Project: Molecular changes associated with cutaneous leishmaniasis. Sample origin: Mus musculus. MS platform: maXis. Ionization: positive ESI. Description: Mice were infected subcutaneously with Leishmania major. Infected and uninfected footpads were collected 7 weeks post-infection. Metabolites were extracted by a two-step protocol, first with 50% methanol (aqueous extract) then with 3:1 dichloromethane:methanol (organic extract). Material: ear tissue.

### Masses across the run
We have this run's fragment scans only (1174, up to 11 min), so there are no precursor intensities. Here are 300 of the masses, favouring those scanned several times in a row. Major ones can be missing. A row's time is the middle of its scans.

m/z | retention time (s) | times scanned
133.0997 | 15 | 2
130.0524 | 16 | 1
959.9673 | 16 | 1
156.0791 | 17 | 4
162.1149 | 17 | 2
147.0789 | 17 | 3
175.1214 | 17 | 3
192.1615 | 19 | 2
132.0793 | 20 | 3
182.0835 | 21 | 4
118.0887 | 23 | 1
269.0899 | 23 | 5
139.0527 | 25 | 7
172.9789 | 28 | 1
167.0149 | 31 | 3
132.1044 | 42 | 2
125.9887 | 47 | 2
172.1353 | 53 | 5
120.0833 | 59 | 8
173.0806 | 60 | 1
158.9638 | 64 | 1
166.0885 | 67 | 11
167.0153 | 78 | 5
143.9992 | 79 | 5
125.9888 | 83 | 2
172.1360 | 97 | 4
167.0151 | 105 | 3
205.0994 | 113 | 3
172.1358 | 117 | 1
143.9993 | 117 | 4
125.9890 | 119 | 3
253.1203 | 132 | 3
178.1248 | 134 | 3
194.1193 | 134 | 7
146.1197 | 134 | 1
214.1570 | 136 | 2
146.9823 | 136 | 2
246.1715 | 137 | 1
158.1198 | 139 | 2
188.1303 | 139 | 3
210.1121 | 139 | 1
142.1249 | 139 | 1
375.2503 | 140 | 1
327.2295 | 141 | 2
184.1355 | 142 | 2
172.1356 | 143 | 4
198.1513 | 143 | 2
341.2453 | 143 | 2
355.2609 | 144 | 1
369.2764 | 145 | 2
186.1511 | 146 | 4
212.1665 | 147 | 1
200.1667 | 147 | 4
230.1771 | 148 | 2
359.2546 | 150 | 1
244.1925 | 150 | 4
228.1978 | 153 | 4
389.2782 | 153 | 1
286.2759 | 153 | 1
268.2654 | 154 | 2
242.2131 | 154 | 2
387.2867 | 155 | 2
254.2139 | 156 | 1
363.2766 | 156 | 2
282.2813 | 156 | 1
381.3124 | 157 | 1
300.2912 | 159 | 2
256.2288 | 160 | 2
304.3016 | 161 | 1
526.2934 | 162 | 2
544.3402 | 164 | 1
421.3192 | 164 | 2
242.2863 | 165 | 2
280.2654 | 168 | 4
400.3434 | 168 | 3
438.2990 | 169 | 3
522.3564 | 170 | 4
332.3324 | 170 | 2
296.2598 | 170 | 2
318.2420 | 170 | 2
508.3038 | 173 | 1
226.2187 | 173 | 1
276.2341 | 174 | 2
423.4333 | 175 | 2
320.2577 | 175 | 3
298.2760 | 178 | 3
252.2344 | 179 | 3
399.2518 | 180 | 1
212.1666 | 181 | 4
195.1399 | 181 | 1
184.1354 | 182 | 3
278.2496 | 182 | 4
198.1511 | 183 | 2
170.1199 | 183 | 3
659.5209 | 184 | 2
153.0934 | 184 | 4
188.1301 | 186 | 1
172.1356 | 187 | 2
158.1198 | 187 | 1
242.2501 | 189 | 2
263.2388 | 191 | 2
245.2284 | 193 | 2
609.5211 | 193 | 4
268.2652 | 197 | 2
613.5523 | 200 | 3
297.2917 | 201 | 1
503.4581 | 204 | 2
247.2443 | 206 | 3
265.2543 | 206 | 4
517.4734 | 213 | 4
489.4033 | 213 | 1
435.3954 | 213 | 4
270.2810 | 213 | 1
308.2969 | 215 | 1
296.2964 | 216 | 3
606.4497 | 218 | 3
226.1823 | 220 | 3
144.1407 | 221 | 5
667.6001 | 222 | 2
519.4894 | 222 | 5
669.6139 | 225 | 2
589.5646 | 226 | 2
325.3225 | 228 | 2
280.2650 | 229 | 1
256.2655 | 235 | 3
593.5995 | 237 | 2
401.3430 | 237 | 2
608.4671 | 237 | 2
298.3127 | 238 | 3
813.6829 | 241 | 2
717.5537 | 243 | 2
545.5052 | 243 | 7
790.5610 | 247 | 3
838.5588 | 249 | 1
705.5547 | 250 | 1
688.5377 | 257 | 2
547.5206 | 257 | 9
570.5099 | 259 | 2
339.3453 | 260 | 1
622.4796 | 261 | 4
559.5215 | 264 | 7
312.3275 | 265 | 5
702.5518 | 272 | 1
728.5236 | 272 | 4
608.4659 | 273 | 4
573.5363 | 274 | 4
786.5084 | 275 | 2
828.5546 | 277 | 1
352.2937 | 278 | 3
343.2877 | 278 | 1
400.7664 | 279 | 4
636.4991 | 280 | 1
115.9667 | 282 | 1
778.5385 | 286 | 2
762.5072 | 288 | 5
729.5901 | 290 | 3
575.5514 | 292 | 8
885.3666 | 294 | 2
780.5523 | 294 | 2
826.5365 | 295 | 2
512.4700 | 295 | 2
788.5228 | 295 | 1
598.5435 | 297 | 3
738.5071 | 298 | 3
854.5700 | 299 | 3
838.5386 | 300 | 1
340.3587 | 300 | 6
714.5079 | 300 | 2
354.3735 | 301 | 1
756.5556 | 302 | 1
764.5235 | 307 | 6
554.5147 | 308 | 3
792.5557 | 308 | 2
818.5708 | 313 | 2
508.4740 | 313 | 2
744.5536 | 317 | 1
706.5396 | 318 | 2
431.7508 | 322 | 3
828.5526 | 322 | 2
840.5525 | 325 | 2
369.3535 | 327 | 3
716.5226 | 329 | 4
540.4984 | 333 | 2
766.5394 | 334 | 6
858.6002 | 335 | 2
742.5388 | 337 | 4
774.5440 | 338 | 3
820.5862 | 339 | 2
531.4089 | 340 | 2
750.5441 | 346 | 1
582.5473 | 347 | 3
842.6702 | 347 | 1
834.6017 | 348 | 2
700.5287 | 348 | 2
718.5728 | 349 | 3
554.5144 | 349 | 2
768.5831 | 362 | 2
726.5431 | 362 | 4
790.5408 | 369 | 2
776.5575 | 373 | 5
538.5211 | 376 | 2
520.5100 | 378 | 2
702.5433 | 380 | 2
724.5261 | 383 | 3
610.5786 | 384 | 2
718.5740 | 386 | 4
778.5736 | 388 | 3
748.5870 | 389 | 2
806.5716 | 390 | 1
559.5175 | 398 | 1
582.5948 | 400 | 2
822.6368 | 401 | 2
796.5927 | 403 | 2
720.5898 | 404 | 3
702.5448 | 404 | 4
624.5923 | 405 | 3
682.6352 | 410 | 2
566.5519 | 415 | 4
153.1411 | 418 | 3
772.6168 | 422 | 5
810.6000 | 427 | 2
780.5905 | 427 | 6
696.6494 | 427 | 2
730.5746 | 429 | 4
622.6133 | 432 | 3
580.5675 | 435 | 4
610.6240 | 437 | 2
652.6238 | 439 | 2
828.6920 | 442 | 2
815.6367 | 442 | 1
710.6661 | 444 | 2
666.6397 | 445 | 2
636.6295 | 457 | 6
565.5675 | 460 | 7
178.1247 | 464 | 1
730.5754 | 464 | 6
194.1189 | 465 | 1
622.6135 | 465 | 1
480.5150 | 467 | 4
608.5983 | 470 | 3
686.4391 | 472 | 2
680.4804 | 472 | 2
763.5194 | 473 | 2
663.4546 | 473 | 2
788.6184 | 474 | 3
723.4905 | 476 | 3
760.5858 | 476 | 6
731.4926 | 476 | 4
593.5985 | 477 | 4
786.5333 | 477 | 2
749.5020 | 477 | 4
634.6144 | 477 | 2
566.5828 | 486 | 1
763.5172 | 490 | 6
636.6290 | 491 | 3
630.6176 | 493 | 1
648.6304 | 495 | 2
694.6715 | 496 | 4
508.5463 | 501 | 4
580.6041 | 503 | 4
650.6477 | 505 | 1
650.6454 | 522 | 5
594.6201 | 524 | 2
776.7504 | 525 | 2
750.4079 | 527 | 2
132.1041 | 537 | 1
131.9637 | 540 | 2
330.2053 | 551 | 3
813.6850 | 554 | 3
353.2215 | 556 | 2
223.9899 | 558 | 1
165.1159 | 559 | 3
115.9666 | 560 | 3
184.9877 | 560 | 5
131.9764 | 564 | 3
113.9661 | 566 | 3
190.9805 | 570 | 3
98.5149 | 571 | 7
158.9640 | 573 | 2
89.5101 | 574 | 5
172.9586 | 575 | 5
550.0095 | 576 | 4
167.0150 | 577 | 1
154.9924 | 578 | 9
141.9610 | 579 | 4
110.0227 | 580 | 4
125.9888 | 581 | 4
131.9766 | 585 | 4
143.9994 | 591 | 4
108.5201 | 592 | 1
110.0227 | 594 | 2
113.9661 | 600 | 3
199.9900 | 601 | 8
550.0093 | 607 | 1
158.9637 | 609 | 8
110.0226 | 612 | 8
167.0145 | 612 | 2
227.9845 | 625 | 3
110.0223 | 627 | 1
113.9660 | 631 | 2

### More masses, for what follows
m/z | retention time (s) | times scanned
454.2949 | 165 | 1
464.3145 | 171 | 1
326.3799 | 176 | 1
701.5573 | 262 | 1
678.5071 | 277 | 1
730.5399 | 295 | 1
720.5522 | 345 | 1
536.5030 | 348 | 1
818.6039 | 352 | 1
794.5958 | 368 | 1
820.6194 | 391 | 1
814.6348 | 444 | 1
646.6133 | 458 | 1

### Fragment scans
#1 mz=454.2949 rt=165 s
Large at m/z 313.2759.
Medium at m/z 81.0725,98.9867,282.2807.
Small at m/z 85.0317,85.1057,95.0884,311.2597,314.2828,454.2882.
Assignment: Level 3: LPE 16:0 | C21H44NO7P | [M+H]+.
Fragment ions:
- m/z 282.2807 C18H36NO+ (loss of C3H9O6P)
- m/z 311.2597 C19H35O3+
- m/z 313.2759 C19H37O3+ (loss of C2H8NO4P)

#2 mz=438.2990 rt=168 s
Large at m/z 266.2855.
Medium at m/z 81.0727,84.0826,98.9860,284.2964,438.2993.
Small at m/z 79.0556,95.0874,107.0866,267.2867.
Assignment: Likely the lipid LPE O-16:1 (C21H44NO6P, [M+H]+). Estimated probability 0.82.
Fragment ions:
- m/z 79.0556 C6H7+
- m/z 84.0826 C5H10N+
- m/z 95.0874 C7H11+
- m/z 98.9860 H4O4P+
- m/z 107.0866 C8H11+
- m/z 266.2855 C18H36N+ (loss of C3H9O6P)
- m/z 284.2964 C18H38NO+ (loss of C3H7O5P)
- m/z 438.2993 C21H45NO6P+ precursor

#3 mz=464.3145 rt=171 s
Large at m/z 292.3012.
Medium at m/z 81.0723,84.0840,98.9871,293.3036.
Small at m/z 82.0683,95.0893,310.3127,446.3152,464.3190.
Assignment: A weak lead: LPE O-18:2, C23H46NO6P, [M+H]+. Estimated probability 0.68.
Fragment ions:
- m/z 292.3012 C20H38N+ (loss of C3H9O6P)
- m/z 310.3127 C20H40NO+ (loss of C3H7O5P)
- m/z 464.3190 C23H47NO6P+ precursor

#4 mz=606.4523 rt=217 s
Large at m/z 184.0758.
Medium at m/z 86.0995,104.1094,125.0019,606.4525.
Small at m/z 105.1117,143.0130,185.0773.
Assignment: Likely the lipid LPC 24:1 (C32H64NO7P, [M+H]+). Estimated probability 0.75.
Fragment ions:
- m/z 184.0758 C12H10NO+
- m/z 606.4525 C32H65NO7P+ precursor

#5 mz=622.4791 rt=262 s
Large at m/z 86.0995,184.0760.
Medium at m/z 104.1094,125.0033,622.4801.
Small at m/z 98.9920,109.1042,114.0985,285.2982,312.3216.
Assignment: [M+H]+ of PC O-25:0, C33H68NO7P. Estimated probability 0.93.
Fragment ions:
- m/z 184.0760 C12H10NO+
- m/z 622.4801 C33H69NO7P+ precursor

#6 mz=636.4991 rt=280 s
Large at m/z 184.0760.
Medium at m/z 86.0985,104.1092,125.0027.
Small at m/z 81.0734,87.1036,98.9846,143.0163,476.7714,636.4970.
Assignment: A weak lead: LPC 26:0, C34H70NO7P, [M+H]+. Estimated probability 0.54.
Fragment ions:
- m/z 98.9846 H4O4P+
- m/z 184.0760 C12H10NO+
- m/z 636.4970 C34H71NO7P+ precursor

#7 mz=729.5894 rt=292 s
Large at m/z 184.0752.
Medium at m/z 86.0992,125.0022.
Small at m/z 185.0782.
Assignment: Lipid: SM 36:2;O2 (C41H81N2O6P, [M+H]+). Only the total of carbons and double bonds is known.

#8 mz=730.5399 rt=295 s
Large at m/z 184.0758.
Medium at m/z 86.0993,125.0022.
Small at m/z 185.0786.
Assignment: phosphatidylcholine; PC 32:2; C40H76NO8P; [M+H]+. Only the total of carbons and double bonds is known.
Fragment ions:
- m/z 184.0758 C12H10NO+

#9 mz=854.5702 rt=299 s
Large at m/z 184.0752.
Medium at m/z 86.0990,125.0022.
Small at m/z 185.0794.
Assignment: [M+H]+ of PC 42:10, C50H80NO8P. Estimated probability 0.98.

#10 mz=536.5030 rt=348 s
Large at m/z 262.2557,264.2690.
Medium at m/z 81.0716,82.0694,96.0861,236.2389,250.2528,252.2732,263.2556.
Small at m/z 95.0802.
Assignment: [M+H]+ of Cer 34:2;O2, C34H65NO3 (rule-based lipid annotation).
Fragment ions:
- m/z 81.0716 C6H9+
- m/z 236.2389 C16H30N+
- m/z 250.2528 C17H32N+
- m/z 262.2557 C18H32N+
- m/z 264.2690 C18H34N+

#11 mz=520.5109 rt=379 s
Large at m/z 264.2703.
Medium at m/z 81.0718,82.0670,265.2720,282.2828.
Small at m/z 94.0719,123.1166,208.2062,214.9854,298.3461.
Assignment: ceramide; Cer 18:1;O2/16:0; C34H67NO3; [M+H-H2O]+.
Fragment ions:
- m/z 123.1166 C9H15+
- m/z 208.2062 C14H26N+
- m/z 264.2703 C18H34N+
- m/z 298.3461 C20H44N+

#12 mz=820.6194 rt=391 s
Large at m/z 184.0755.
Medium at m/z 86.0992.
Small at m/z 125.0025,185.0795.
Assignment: Lipid: PC O-40:6 (C48H86NO7P, [M+H]+).

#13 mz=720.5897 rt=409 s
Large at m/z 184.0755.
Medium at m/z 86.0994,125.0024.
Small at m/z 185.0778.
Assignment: [M+H]+ of PC O-32:0, C40H82NO7P (rule-based lipid annotation). Sum composition; the individual chains are not resolved.

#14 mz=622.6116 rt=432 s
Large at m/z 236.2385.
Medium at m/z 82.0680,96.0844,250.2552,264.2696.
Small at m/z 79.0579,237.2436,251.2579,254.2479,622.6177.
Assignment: [M+H]+ of Cer 40:1;O2, C40H79NO3 (rule-based lipid annotation). Sum composition; the individual chains are not resolved.
Fragment ions:
- m/z 236.2385 C16H30N+
- m/z 250.2552 C17H32N+
- m/z 254.2479 C16H32NO+
- m/z 264.2696 C18H34N+
- m/z 622.6177 C40H80NO3+ precursor

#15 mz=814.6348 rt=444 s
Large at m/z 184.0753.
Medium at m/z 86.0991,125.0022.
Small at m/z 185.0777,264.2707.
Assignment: phosphatidylcholine; PC 38:2; C46H88NO8P; [M+H]+.
Fragment ions:
- m/z 264.2707 C18H34N+

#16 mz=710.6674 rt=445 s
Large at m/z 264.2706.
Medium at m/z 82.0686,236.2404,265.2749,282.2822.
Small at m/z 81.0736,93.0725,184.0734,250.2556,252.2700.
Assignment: A weak lead: Cer 44:1;O4, C44H87NO5, [M+H]+. Estimated probability 0.77.
Fragment ions:
- m/z 250.2556 C17H32N+
- m/z 252.2700 C17H34N+
- m/z 264.2706 C18H34N+
- m/z 282.2822 C18H36NO+

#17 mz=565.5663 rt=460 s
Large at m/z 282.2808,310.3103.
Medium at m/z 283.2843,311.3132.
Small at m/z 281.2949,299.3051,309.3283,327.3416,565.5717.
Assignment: Likely N-[2-(hexadecanoylamino)ethyl]octadecanamide, CCCCCCCCCCCCCCCCCC(=O)NCCNC(=O)CCCCCCCCCCCCCCC or a close isomer (C36H72N2O2, [M+H]+). Estimated probability 0.73.
Fragment ions:
- m/z 281.2949 C18H37N2+
- m/z 282.2808 C18H36NO+
- m/z 299.3051 C18H39N2O+
- m/z 309.3283 C20H41N2+
- m/z 310.3103 C20H40NO+
- m/z 565.5717 C36H73N2O2+ precursor

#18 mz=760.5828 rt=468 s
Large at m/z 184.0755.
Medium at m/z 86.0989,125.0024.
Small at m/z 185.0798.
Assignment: Fragments are those of a phosphatidylcholine. Mass fits PC 34:1, C42H82NO8P, as [M+H]+.

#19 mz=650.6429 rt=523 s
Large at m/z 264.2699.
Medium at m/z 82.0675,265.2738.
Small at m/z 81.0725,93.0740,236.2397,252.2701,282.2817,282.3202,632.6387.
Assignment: ceramide; Cer 18:1;O2/24:0; C42H83NO3; [M+H]+.
Fragment ions:
- m/z 236.2397 C16H30N+
- m/z 252.2701 C17H34N+
- m/z 264.2699 C18H34N+
- m/z 282.2817 C18H36NO+
- m/z 632.6387 C42H82NO2+ (loss of H2O)

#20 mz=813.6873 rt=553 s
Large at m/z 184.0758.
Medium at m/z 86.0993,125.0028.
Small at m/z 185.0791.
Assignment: [M+H]+ of SM 42:2;O2, C47H93N2O6P. Estimated probability 0.99.
Fragment ions:
- m/z 184.0758 C12H10NO+

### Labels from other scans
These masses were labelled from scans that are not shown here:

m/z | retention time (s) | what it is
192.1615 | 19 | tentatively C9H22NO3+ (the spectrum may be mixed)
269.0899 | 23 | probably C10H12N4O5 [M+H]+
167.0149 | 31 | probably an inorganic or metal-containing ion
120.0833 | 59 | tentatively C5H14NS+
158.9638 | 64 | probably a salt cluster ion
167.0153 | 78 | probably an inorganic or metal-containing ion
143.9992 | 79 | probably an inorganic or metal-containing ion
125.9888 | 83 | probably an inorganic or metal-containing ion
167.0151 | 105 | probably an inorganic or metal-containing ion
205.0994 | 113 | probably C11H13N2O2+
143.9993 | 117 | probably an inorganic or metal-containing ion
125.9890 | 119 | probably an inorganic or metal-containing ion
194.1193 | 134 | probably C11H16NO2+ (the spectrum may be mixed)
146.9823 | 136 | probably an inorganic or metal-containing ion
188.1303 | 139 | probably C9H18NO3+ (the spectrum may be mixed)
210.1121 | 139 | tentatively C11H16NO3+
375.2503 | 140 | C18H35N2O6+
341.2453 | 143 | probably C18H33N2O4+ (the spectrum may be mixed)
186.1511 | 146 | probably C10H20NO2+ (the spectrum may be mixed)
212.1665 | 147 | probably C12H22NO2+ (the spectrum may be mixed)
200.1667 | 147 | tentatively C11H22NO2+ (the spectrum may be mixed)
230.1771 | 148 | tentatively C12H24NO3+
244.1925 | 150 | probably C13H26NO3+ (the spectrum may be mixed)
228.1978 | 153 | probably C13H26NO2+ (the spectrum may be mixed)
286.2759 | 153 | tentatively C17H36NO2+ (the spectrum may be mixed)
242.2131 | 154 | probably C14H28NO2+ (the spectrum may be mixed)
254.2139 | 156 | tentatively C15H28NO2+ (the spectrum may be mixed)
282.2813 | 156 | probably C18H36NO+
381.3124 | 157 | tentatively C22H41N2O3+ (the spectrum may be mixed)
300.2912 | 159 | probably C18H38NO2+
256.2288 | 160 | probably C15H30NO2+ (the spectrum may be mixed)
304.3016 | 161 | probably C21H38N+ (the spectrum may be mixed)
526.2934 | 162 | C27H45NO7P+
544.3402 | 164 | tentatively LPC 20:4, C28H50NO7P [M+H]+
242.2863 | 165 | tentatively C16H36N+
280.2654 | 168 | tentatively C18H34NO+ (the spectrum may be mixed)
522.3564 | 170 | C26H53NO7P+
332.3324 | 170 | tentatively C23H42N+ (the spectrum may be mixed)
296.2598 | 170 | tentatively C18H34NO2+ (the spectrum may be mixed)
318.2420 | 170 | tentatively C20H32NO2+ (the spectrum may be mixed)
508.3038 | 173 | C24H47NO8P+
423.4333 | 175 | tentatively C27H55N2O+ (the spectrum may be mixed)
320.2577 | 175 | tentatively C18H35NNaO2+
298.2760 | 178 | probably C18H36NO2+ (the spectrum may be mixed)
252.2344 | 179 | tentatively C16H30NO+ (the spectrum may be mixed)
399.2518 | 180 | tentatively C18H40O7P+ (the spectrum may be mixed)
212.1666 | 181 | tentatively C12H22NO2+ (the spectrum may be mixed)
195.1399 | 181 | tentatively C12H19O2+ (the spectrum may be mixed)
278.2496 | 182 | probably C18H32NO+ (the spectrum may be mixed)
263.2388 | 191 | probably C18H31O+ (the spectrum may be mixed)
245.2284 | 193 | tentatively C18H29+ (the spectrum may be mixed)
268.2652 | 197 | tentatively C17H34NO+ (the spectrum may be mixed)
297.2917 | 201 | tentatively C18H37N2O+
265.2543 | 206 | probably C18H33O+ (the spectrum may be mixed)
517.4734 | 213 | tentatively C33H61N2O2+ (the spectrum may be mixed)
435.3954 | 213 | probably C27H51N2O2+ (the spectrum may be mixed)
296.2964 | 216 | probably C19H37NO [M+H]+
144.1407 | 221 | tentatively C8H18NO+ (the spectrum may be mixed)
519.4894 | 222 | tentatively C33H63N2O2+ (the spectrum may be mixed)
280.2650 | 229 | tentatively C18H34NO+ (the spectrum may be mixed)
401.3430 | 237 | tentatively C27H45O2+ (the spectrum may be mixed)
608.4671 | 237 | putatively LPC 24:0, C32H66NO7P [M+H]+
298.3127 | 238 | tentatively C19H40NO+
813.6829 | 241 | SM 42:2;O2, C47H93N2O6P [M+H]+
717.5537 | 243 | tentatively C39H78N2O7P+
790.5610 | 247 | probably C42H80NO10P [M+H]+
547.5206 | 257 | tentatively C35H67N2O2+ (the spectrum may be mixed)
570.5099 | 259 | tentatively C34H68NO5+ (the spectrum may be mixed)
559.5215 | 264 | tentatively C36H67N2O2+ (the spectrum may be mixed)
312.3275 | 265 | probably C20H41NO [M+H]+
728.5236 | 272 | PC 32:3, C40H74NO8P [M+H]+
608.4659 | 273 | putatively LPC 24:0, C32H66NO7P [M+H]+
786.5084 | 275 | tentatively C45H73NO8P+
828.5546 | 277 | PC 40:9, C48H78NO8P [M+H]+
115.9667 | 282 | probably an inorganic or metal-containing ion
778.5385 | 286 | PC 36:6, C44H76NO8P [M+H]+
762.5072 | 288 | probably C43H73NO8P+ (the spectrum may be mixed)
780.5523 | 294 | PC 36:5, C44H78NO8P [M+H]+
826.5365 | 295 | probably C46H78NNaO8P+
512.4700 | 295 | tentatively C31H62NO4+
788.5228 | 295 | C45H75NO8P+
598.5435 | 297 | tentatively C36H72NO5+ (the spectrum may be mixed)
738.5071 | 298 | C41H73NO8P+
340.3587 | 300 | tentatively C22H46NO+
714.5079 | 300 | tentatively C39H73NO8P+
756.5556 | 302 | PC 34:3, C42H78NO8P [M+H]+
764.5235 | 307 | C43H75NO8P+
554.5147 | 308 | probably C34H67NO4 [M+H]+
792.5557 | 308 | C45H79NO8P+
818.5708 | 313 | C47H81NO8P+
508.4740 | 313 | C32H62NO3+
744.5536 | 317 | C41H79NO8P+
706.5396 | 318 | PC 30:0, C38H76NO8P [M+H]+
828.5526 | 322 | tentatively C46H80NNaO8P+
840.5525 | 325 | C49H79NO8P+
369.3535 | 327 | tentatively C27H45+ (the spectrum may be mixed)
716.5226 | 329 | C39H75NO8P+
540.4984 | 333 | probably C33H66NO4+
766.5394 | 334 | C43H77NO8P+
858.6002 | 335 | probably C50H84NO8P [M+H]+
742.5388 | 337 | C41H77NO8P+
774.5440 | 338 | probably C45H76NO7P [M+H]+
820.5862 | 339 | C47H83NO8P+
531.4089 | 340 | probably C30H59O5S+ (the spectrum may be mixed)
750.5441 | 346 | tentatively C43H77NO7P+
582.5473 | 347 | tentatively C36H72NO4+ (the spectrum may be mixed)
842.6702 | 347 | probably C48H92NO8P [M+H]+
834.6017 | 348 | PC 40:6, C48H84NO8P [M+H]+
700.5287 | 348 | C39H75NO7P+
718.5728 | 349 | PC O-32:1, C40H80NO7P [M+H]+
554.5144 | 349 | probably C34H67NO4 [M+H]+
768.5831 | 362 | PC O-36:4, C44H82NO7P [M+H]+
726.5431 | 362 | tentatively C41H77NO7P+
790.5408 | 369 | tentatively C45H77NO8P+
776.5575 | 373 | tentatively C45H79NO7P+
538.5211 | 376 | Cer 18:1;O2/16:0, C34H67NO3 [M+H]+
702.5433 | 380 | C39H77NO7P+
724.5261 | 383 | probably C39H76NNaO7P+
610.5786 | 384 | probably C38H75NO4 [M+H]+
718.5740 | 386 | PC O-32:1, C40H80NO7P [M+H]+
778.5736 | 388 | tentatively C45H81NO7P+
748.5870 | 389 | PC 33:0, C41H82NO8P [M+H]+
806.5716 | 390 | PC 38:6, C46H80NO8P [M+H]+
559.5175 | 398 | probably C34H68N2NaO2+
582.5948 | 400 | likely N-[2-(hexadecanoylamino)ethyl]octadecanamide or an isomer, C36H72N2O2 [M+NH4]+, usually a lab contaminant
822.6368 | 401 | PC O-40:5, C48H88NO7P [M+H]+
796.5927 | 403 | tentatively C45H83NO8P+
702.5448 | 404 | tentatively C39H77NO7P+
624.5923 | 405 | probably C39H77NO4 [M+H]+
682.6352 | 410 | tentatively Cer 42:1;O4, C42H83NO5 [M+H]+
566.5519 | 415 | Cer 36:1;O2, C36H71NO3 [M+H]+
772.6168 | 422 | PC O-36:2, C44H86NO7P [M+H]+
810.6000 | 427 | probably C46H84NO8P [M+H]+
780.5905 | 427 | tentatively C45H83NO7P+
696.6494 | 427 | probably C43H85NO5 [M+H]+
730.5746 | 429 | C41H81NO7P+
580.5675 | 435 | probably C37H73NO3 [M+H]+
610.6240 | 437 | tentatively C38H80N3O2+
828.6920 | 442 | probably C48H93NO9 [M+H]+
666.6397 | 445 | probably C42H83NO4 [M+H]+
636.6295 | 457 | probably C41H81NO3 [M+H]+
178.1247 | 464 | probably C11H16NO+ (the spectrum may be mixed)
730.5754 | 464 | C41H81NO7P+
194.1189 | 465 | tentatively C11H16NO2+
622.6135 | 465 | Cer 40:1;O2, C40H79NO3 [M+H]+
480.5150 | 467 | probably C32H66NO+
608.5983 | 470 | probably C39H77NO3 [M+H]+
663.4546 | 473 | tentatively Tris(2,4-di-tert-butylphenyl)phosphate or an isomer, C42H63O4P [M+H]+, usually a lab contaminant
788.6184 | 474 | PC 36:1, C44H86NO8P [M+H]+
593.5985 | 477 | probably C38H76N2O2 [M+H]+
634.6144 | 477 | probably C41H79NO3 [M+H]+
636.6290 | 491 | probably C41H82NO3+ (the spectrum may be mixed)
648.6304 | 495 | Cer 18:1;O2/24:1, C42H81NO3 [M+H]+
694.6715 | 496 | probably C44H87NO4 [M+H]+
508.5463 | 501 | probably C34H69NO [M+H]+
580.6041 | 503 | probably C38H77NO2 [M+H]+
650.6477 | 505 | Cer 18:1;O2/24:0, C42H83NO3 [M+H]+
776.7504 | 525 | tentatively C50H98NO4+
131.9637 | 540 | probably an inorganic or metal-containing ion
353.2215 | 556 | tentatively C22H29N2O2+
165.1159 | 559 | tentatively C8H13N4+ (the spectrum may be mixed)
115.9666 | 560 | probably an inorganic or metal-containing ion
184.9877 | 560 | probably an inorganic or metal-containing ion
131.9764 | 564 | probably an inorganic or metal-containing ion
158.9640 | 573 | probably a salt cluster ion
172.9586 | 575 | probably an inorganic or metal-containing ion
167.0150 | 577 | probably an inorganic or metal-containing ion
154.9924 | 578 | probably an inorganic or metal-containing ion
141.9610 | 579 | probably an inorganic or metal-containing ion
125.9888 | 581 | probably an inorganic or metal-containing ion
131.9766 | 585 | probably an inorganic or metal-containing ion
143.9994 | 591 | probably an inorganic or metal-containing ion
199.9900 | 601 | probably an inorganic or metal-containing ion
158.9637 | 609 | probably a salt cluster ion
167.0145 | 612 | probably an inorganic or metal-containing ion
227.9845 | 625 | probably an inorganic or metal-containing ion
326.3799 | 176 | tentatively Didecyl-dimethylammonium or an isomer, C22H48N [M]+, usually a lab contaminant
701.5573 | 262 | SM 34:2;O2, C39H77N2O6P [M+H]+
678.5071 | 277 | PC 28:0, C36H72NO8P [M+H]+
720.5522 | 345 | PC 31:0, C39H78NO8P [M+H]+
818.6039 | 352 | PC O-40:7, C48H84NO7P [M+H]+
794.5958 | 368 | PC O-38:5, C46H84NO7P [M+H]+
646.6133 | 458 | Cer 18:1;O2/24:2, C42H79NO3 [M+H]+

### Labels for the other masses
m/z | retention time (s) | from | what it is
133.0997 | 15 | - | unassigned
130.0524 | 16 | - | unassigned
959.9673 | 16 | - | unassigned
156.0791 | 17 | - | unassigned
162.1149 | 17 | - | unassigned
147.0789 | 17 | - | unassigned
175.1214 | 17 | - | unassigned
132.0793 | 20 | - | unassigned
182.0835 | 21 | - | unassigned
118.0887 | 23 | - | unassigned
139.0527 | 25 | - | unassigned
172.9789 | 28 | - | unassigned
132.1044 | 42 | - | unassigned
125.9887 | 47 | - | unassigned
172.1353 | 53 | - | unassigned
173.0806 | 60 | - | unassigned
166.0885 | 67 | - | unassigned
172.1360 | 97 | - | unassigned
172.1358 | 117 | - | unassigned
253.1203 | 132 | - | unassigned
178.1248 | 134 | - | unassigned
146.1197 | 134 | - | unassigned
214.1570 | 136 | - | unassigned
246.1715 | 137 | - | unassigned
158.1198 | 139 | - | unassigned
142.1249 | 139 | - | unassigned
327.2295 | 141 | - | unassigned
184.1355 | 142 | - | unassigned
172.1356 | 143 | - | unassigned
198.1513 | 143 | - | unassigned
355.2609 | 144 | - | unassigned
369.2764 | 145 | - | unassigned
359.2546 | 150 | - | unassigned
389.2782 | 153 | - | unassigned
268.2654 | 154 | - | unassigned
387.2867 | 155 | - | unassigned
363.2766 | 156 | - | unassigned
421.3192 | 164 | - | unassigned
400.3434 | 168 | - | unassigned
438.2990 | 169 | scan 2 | likely LPE O-16:1, C21H44NO6P [M+H]+
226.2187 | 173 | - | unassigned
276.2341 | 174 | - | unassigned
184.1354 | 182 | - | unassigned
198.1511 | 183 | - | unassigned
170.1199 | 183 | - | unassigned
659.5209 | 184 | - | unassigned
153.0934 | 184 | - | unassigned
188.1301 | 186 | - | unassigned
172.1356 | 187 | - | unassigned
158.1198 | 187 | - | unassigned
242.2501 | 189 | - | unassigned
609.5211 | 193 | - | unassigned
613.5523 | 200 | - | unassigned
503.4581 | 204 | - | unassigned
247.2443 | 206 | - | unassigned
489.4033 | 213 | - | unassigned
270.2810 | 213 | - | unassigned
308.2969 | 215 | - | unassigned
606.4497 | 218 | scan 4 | likely LPC 24:1, C32H64NO7P [M+H]+
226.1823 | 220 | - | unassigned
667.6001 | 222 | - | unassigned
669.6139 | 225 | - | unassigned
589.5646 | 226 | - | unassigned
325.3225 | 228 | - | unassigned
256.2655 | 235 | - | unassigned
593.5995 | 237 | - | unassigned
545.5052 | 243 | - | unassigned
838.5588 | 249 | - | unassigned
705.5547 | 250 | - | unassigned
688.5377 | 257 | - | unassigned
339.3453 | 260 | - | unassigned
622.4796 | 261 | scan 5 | PC O-25:0, C33H68NO7P [M+H]+
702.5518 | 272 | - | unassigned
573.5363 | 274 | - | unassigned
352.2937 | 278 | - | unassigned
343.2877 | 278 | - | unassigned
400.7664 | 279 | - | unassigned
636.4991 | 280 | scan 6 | tentatively LPC 26:0, C34H70NO7P [M+H]+
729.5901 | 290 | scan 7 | SM 36:2;O2, C41H81N2O6P [M+H]+
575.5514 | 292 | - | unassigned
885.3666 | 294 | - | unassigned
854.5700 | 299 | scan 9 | PC 42:10, C50H80NO8P [M+H]+
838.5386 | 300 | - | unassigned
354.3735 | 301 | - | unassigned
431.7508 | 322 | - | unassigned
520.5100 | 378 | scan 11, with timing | probably [M+H-H2O]+ of the molecule that gives 538.5211 (Cer 18:1;O2/16:0)
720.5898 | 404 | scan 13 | PC O-32:0, C40H82NO7P [M+H]+
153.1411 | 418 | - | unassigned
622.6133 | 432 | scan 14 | Cer 40:1;O2, C40H79NO3 [M+H]+
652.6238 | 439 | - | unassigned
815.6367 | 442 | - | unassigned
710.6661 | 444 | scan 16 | tentatively Cer 44:1;O4, C44H87NO5 [M+H]+
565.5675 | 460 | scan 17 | likely N-[2-(hexadecanoylamino)ethyl]octadecanamide or an isomer, C36H72N2O2 [M+H]+, usually a lab contaminant
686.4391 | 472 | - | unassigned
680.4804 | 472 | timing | probably [M+NH4]+ of the molecule that gives 663.4546 (tentatively Tris(2,4-di-tert-butylphenyl)phosphate or an isomer), usually a lab contaminant
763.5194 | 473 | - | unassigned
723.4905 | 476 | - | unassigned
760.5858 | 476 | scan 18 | PC 34:1, C42H82NO8P [M+H]+
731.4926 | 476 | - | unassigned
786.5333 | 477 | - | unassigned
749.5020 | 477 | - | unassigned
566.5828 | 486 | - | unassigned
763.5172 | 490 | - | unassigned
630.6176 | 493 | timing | probably [M+H-H2O]+ of the molecule that gives 648.6304 (Cer 18:1;O2/24:1)
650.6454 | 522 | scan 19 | Cer 18:1;O2/24:0, C42H83NO3 [M+H]+
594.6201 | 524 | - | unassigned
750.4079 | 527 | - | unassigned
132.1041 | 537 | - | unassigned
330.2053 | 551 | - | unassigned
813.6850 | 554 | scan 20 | SM 42:2;O2, C47H93N2O6P [M+H]+
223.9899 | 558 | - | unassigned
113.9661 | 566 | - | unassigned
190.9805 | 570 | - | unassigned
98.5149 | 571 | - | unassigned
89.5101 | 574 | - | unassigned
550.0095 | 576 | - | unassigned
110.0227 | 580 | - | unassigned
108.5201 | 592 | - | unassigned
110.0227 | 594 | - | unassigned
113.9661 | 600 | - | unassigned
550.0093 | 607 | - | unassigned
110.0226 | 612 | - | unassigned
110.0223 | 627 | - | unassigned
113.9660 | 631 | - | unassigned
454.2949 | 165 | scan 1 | LPE 16:0, C21H44NO7P [M+H]+
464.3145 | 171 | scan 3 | tentatively LPE O-18:2, C23H46NO6P [M+H]+
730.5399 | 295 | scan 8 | PC 32:2, C40H76NO8P [M+H]+
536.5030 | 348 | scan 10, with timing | Cer 34:2;O2, C34H65NO3 [M+H]+, though it may just be [M+H-H2O]+ of the molecule that gives 554.5144 (C34H67NO4)
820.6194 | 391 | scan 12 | PC O-40:6, C48H86NO7P [M+H]+
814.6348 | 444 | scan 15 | PC 38:2, C46H88NO8P [M+H]+

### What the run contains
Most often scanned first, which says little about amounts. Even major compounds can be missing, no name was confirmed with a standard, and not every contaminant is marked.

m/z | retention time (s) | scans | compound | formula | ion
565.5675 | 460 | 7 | likely N-[2-(hexadecanoylamino)ethyl]octadecanamide or an isomer, usually a lab contaminant | C36H72N2O2 | [M+H]+
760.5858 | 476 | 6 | PC 34:1 | C42H82NO8P | [M+H]+
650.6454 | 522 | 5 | Cer 18:1;O2/24:0 | C42H83NO3 | [M+H]+
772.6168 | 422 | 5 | PC O-36:2 | C44H86NO7P | [M+H]+
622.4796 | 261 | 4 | PC O-25:0 | C33H68NO7P | [M+H]+
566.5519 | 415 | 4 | Cer 36:1;O2 | C36H71NO3 | [M+H]+
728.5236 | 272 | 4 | PC 32:3 | C40H74NO8P | [M+H]+
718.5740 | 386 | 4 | PC O-32:1 | C40H80NO7P | [M+H]+
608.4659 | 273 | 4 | putatively LPC 24:0 | C32H66NO7P | [M+H]+
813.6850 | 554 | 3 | SM 42:2;O2 | C47H93N2O6P | [M+H]+
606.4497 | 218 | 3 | likely LPC 24:1 | C32H64NO7P | [M+H]+
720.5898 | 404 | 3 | PC O-32:0 | C40H82NO7P | [M+H]+
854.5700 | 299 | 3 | PC 42:10 | C50H80NO8P | [M+H]+
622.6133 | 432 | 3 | Cer 40:1;O2 | C40H79NO3 | [M+H]+
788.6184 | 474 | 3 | PC 36:1 | C44H86NO8P | [M+H]+
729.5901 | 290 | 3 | SM 36:2;O2 | C41H81N2O6P | [M+H]+
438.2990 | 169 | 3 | likely LPE O-16:1 | C21H44NO6P | [M+H]+
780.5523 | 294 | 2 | PC 36:5 | C44H78NO8P | [M+H]+
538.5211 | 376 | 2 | Cer 18:1;O2/16:0 | C34H67NO3 | [M+H]+
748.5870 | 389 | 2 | PC 33:0 | C41H82NO8P | [M+H]+
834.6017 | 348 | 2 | PC 40:6 | C48H84NO8P | [M+H]+
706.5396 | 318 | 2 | PC 30:0 | C38H76NO8P | [M+H]+
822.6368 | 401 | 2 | PC O-40:5 | C48H88NO7P | [M+H]+
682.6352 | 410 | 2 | tentatively Cer 42:1;O4 | C42H83NO5 | [M+H]+
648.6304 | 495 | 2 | Cer 18:1;O2/24:1 | C42H81NO3 | [M+H]+
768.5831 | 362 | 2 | PC O-36:4 | C44H82NO7P | [M+H]+
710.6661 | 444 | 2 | tentatively Cer 44:1;O4 | C44H87NO5 | [M+H]+
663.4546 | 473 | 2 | tentatively Tris(2,4-di-tert-butylphenyl)phosphate or an isomer, usually a lab contaminant | C42H63O4P | [M+H]+
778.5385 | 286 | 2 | PC 36:6 | C44H76NO8P | [M+H]+
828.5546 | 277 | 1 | PC 40:9 | C48H78NO8P | [M+H]+
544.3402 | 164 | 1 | tentatively LPC 20:4 | C28H50NO7P | [M+H]+
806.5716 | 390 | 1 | PC 38:6 | C46H80NO8P | [M+H]+
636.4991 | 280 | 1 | tentatively LPC 26:0 | C34H70NO7P | [M+H]+
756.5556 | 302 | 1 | PC 34:3 | C42H78NO8P | [M+H]+
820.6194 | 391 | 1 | PC O-40:6 | C48H86NO7P | [M+H]+
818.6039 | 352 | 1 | PC O-40:7 | C48H84NO7P | [M+H]+
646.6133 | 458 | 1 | Cer 18:1;O2/24:2 | C42H79NO3 | [M+H]+
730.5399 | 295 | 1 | PC 32:2 | C40H76NO8P | [M+H]+
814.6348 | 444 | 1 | PC 38:2 | C46H88NO8P | [M+H]+
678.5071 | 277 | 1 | PC 28:0 | C36H72NO8P | [M+H]+
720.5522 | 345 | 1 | PC 31:0 | C39H78NO8P | [M+H]+
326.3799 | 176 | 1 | tentatively Didecyl-dimethylammonium or an isomer, usually a lab contaminant | C22H48N | [M]+
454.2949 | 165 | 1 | LPE 16:0 | C21H44NO7P | [M+H]+
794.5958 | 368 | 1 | PC O-38:5 | C46H84NO7P | [M+H]+
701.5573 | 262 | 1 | SM 34:2;O2 | C39H77N2O6P | [M+H]+
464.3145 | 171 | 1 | tentatively LPE O-18:2 | C23H46NO6P | [M+H]+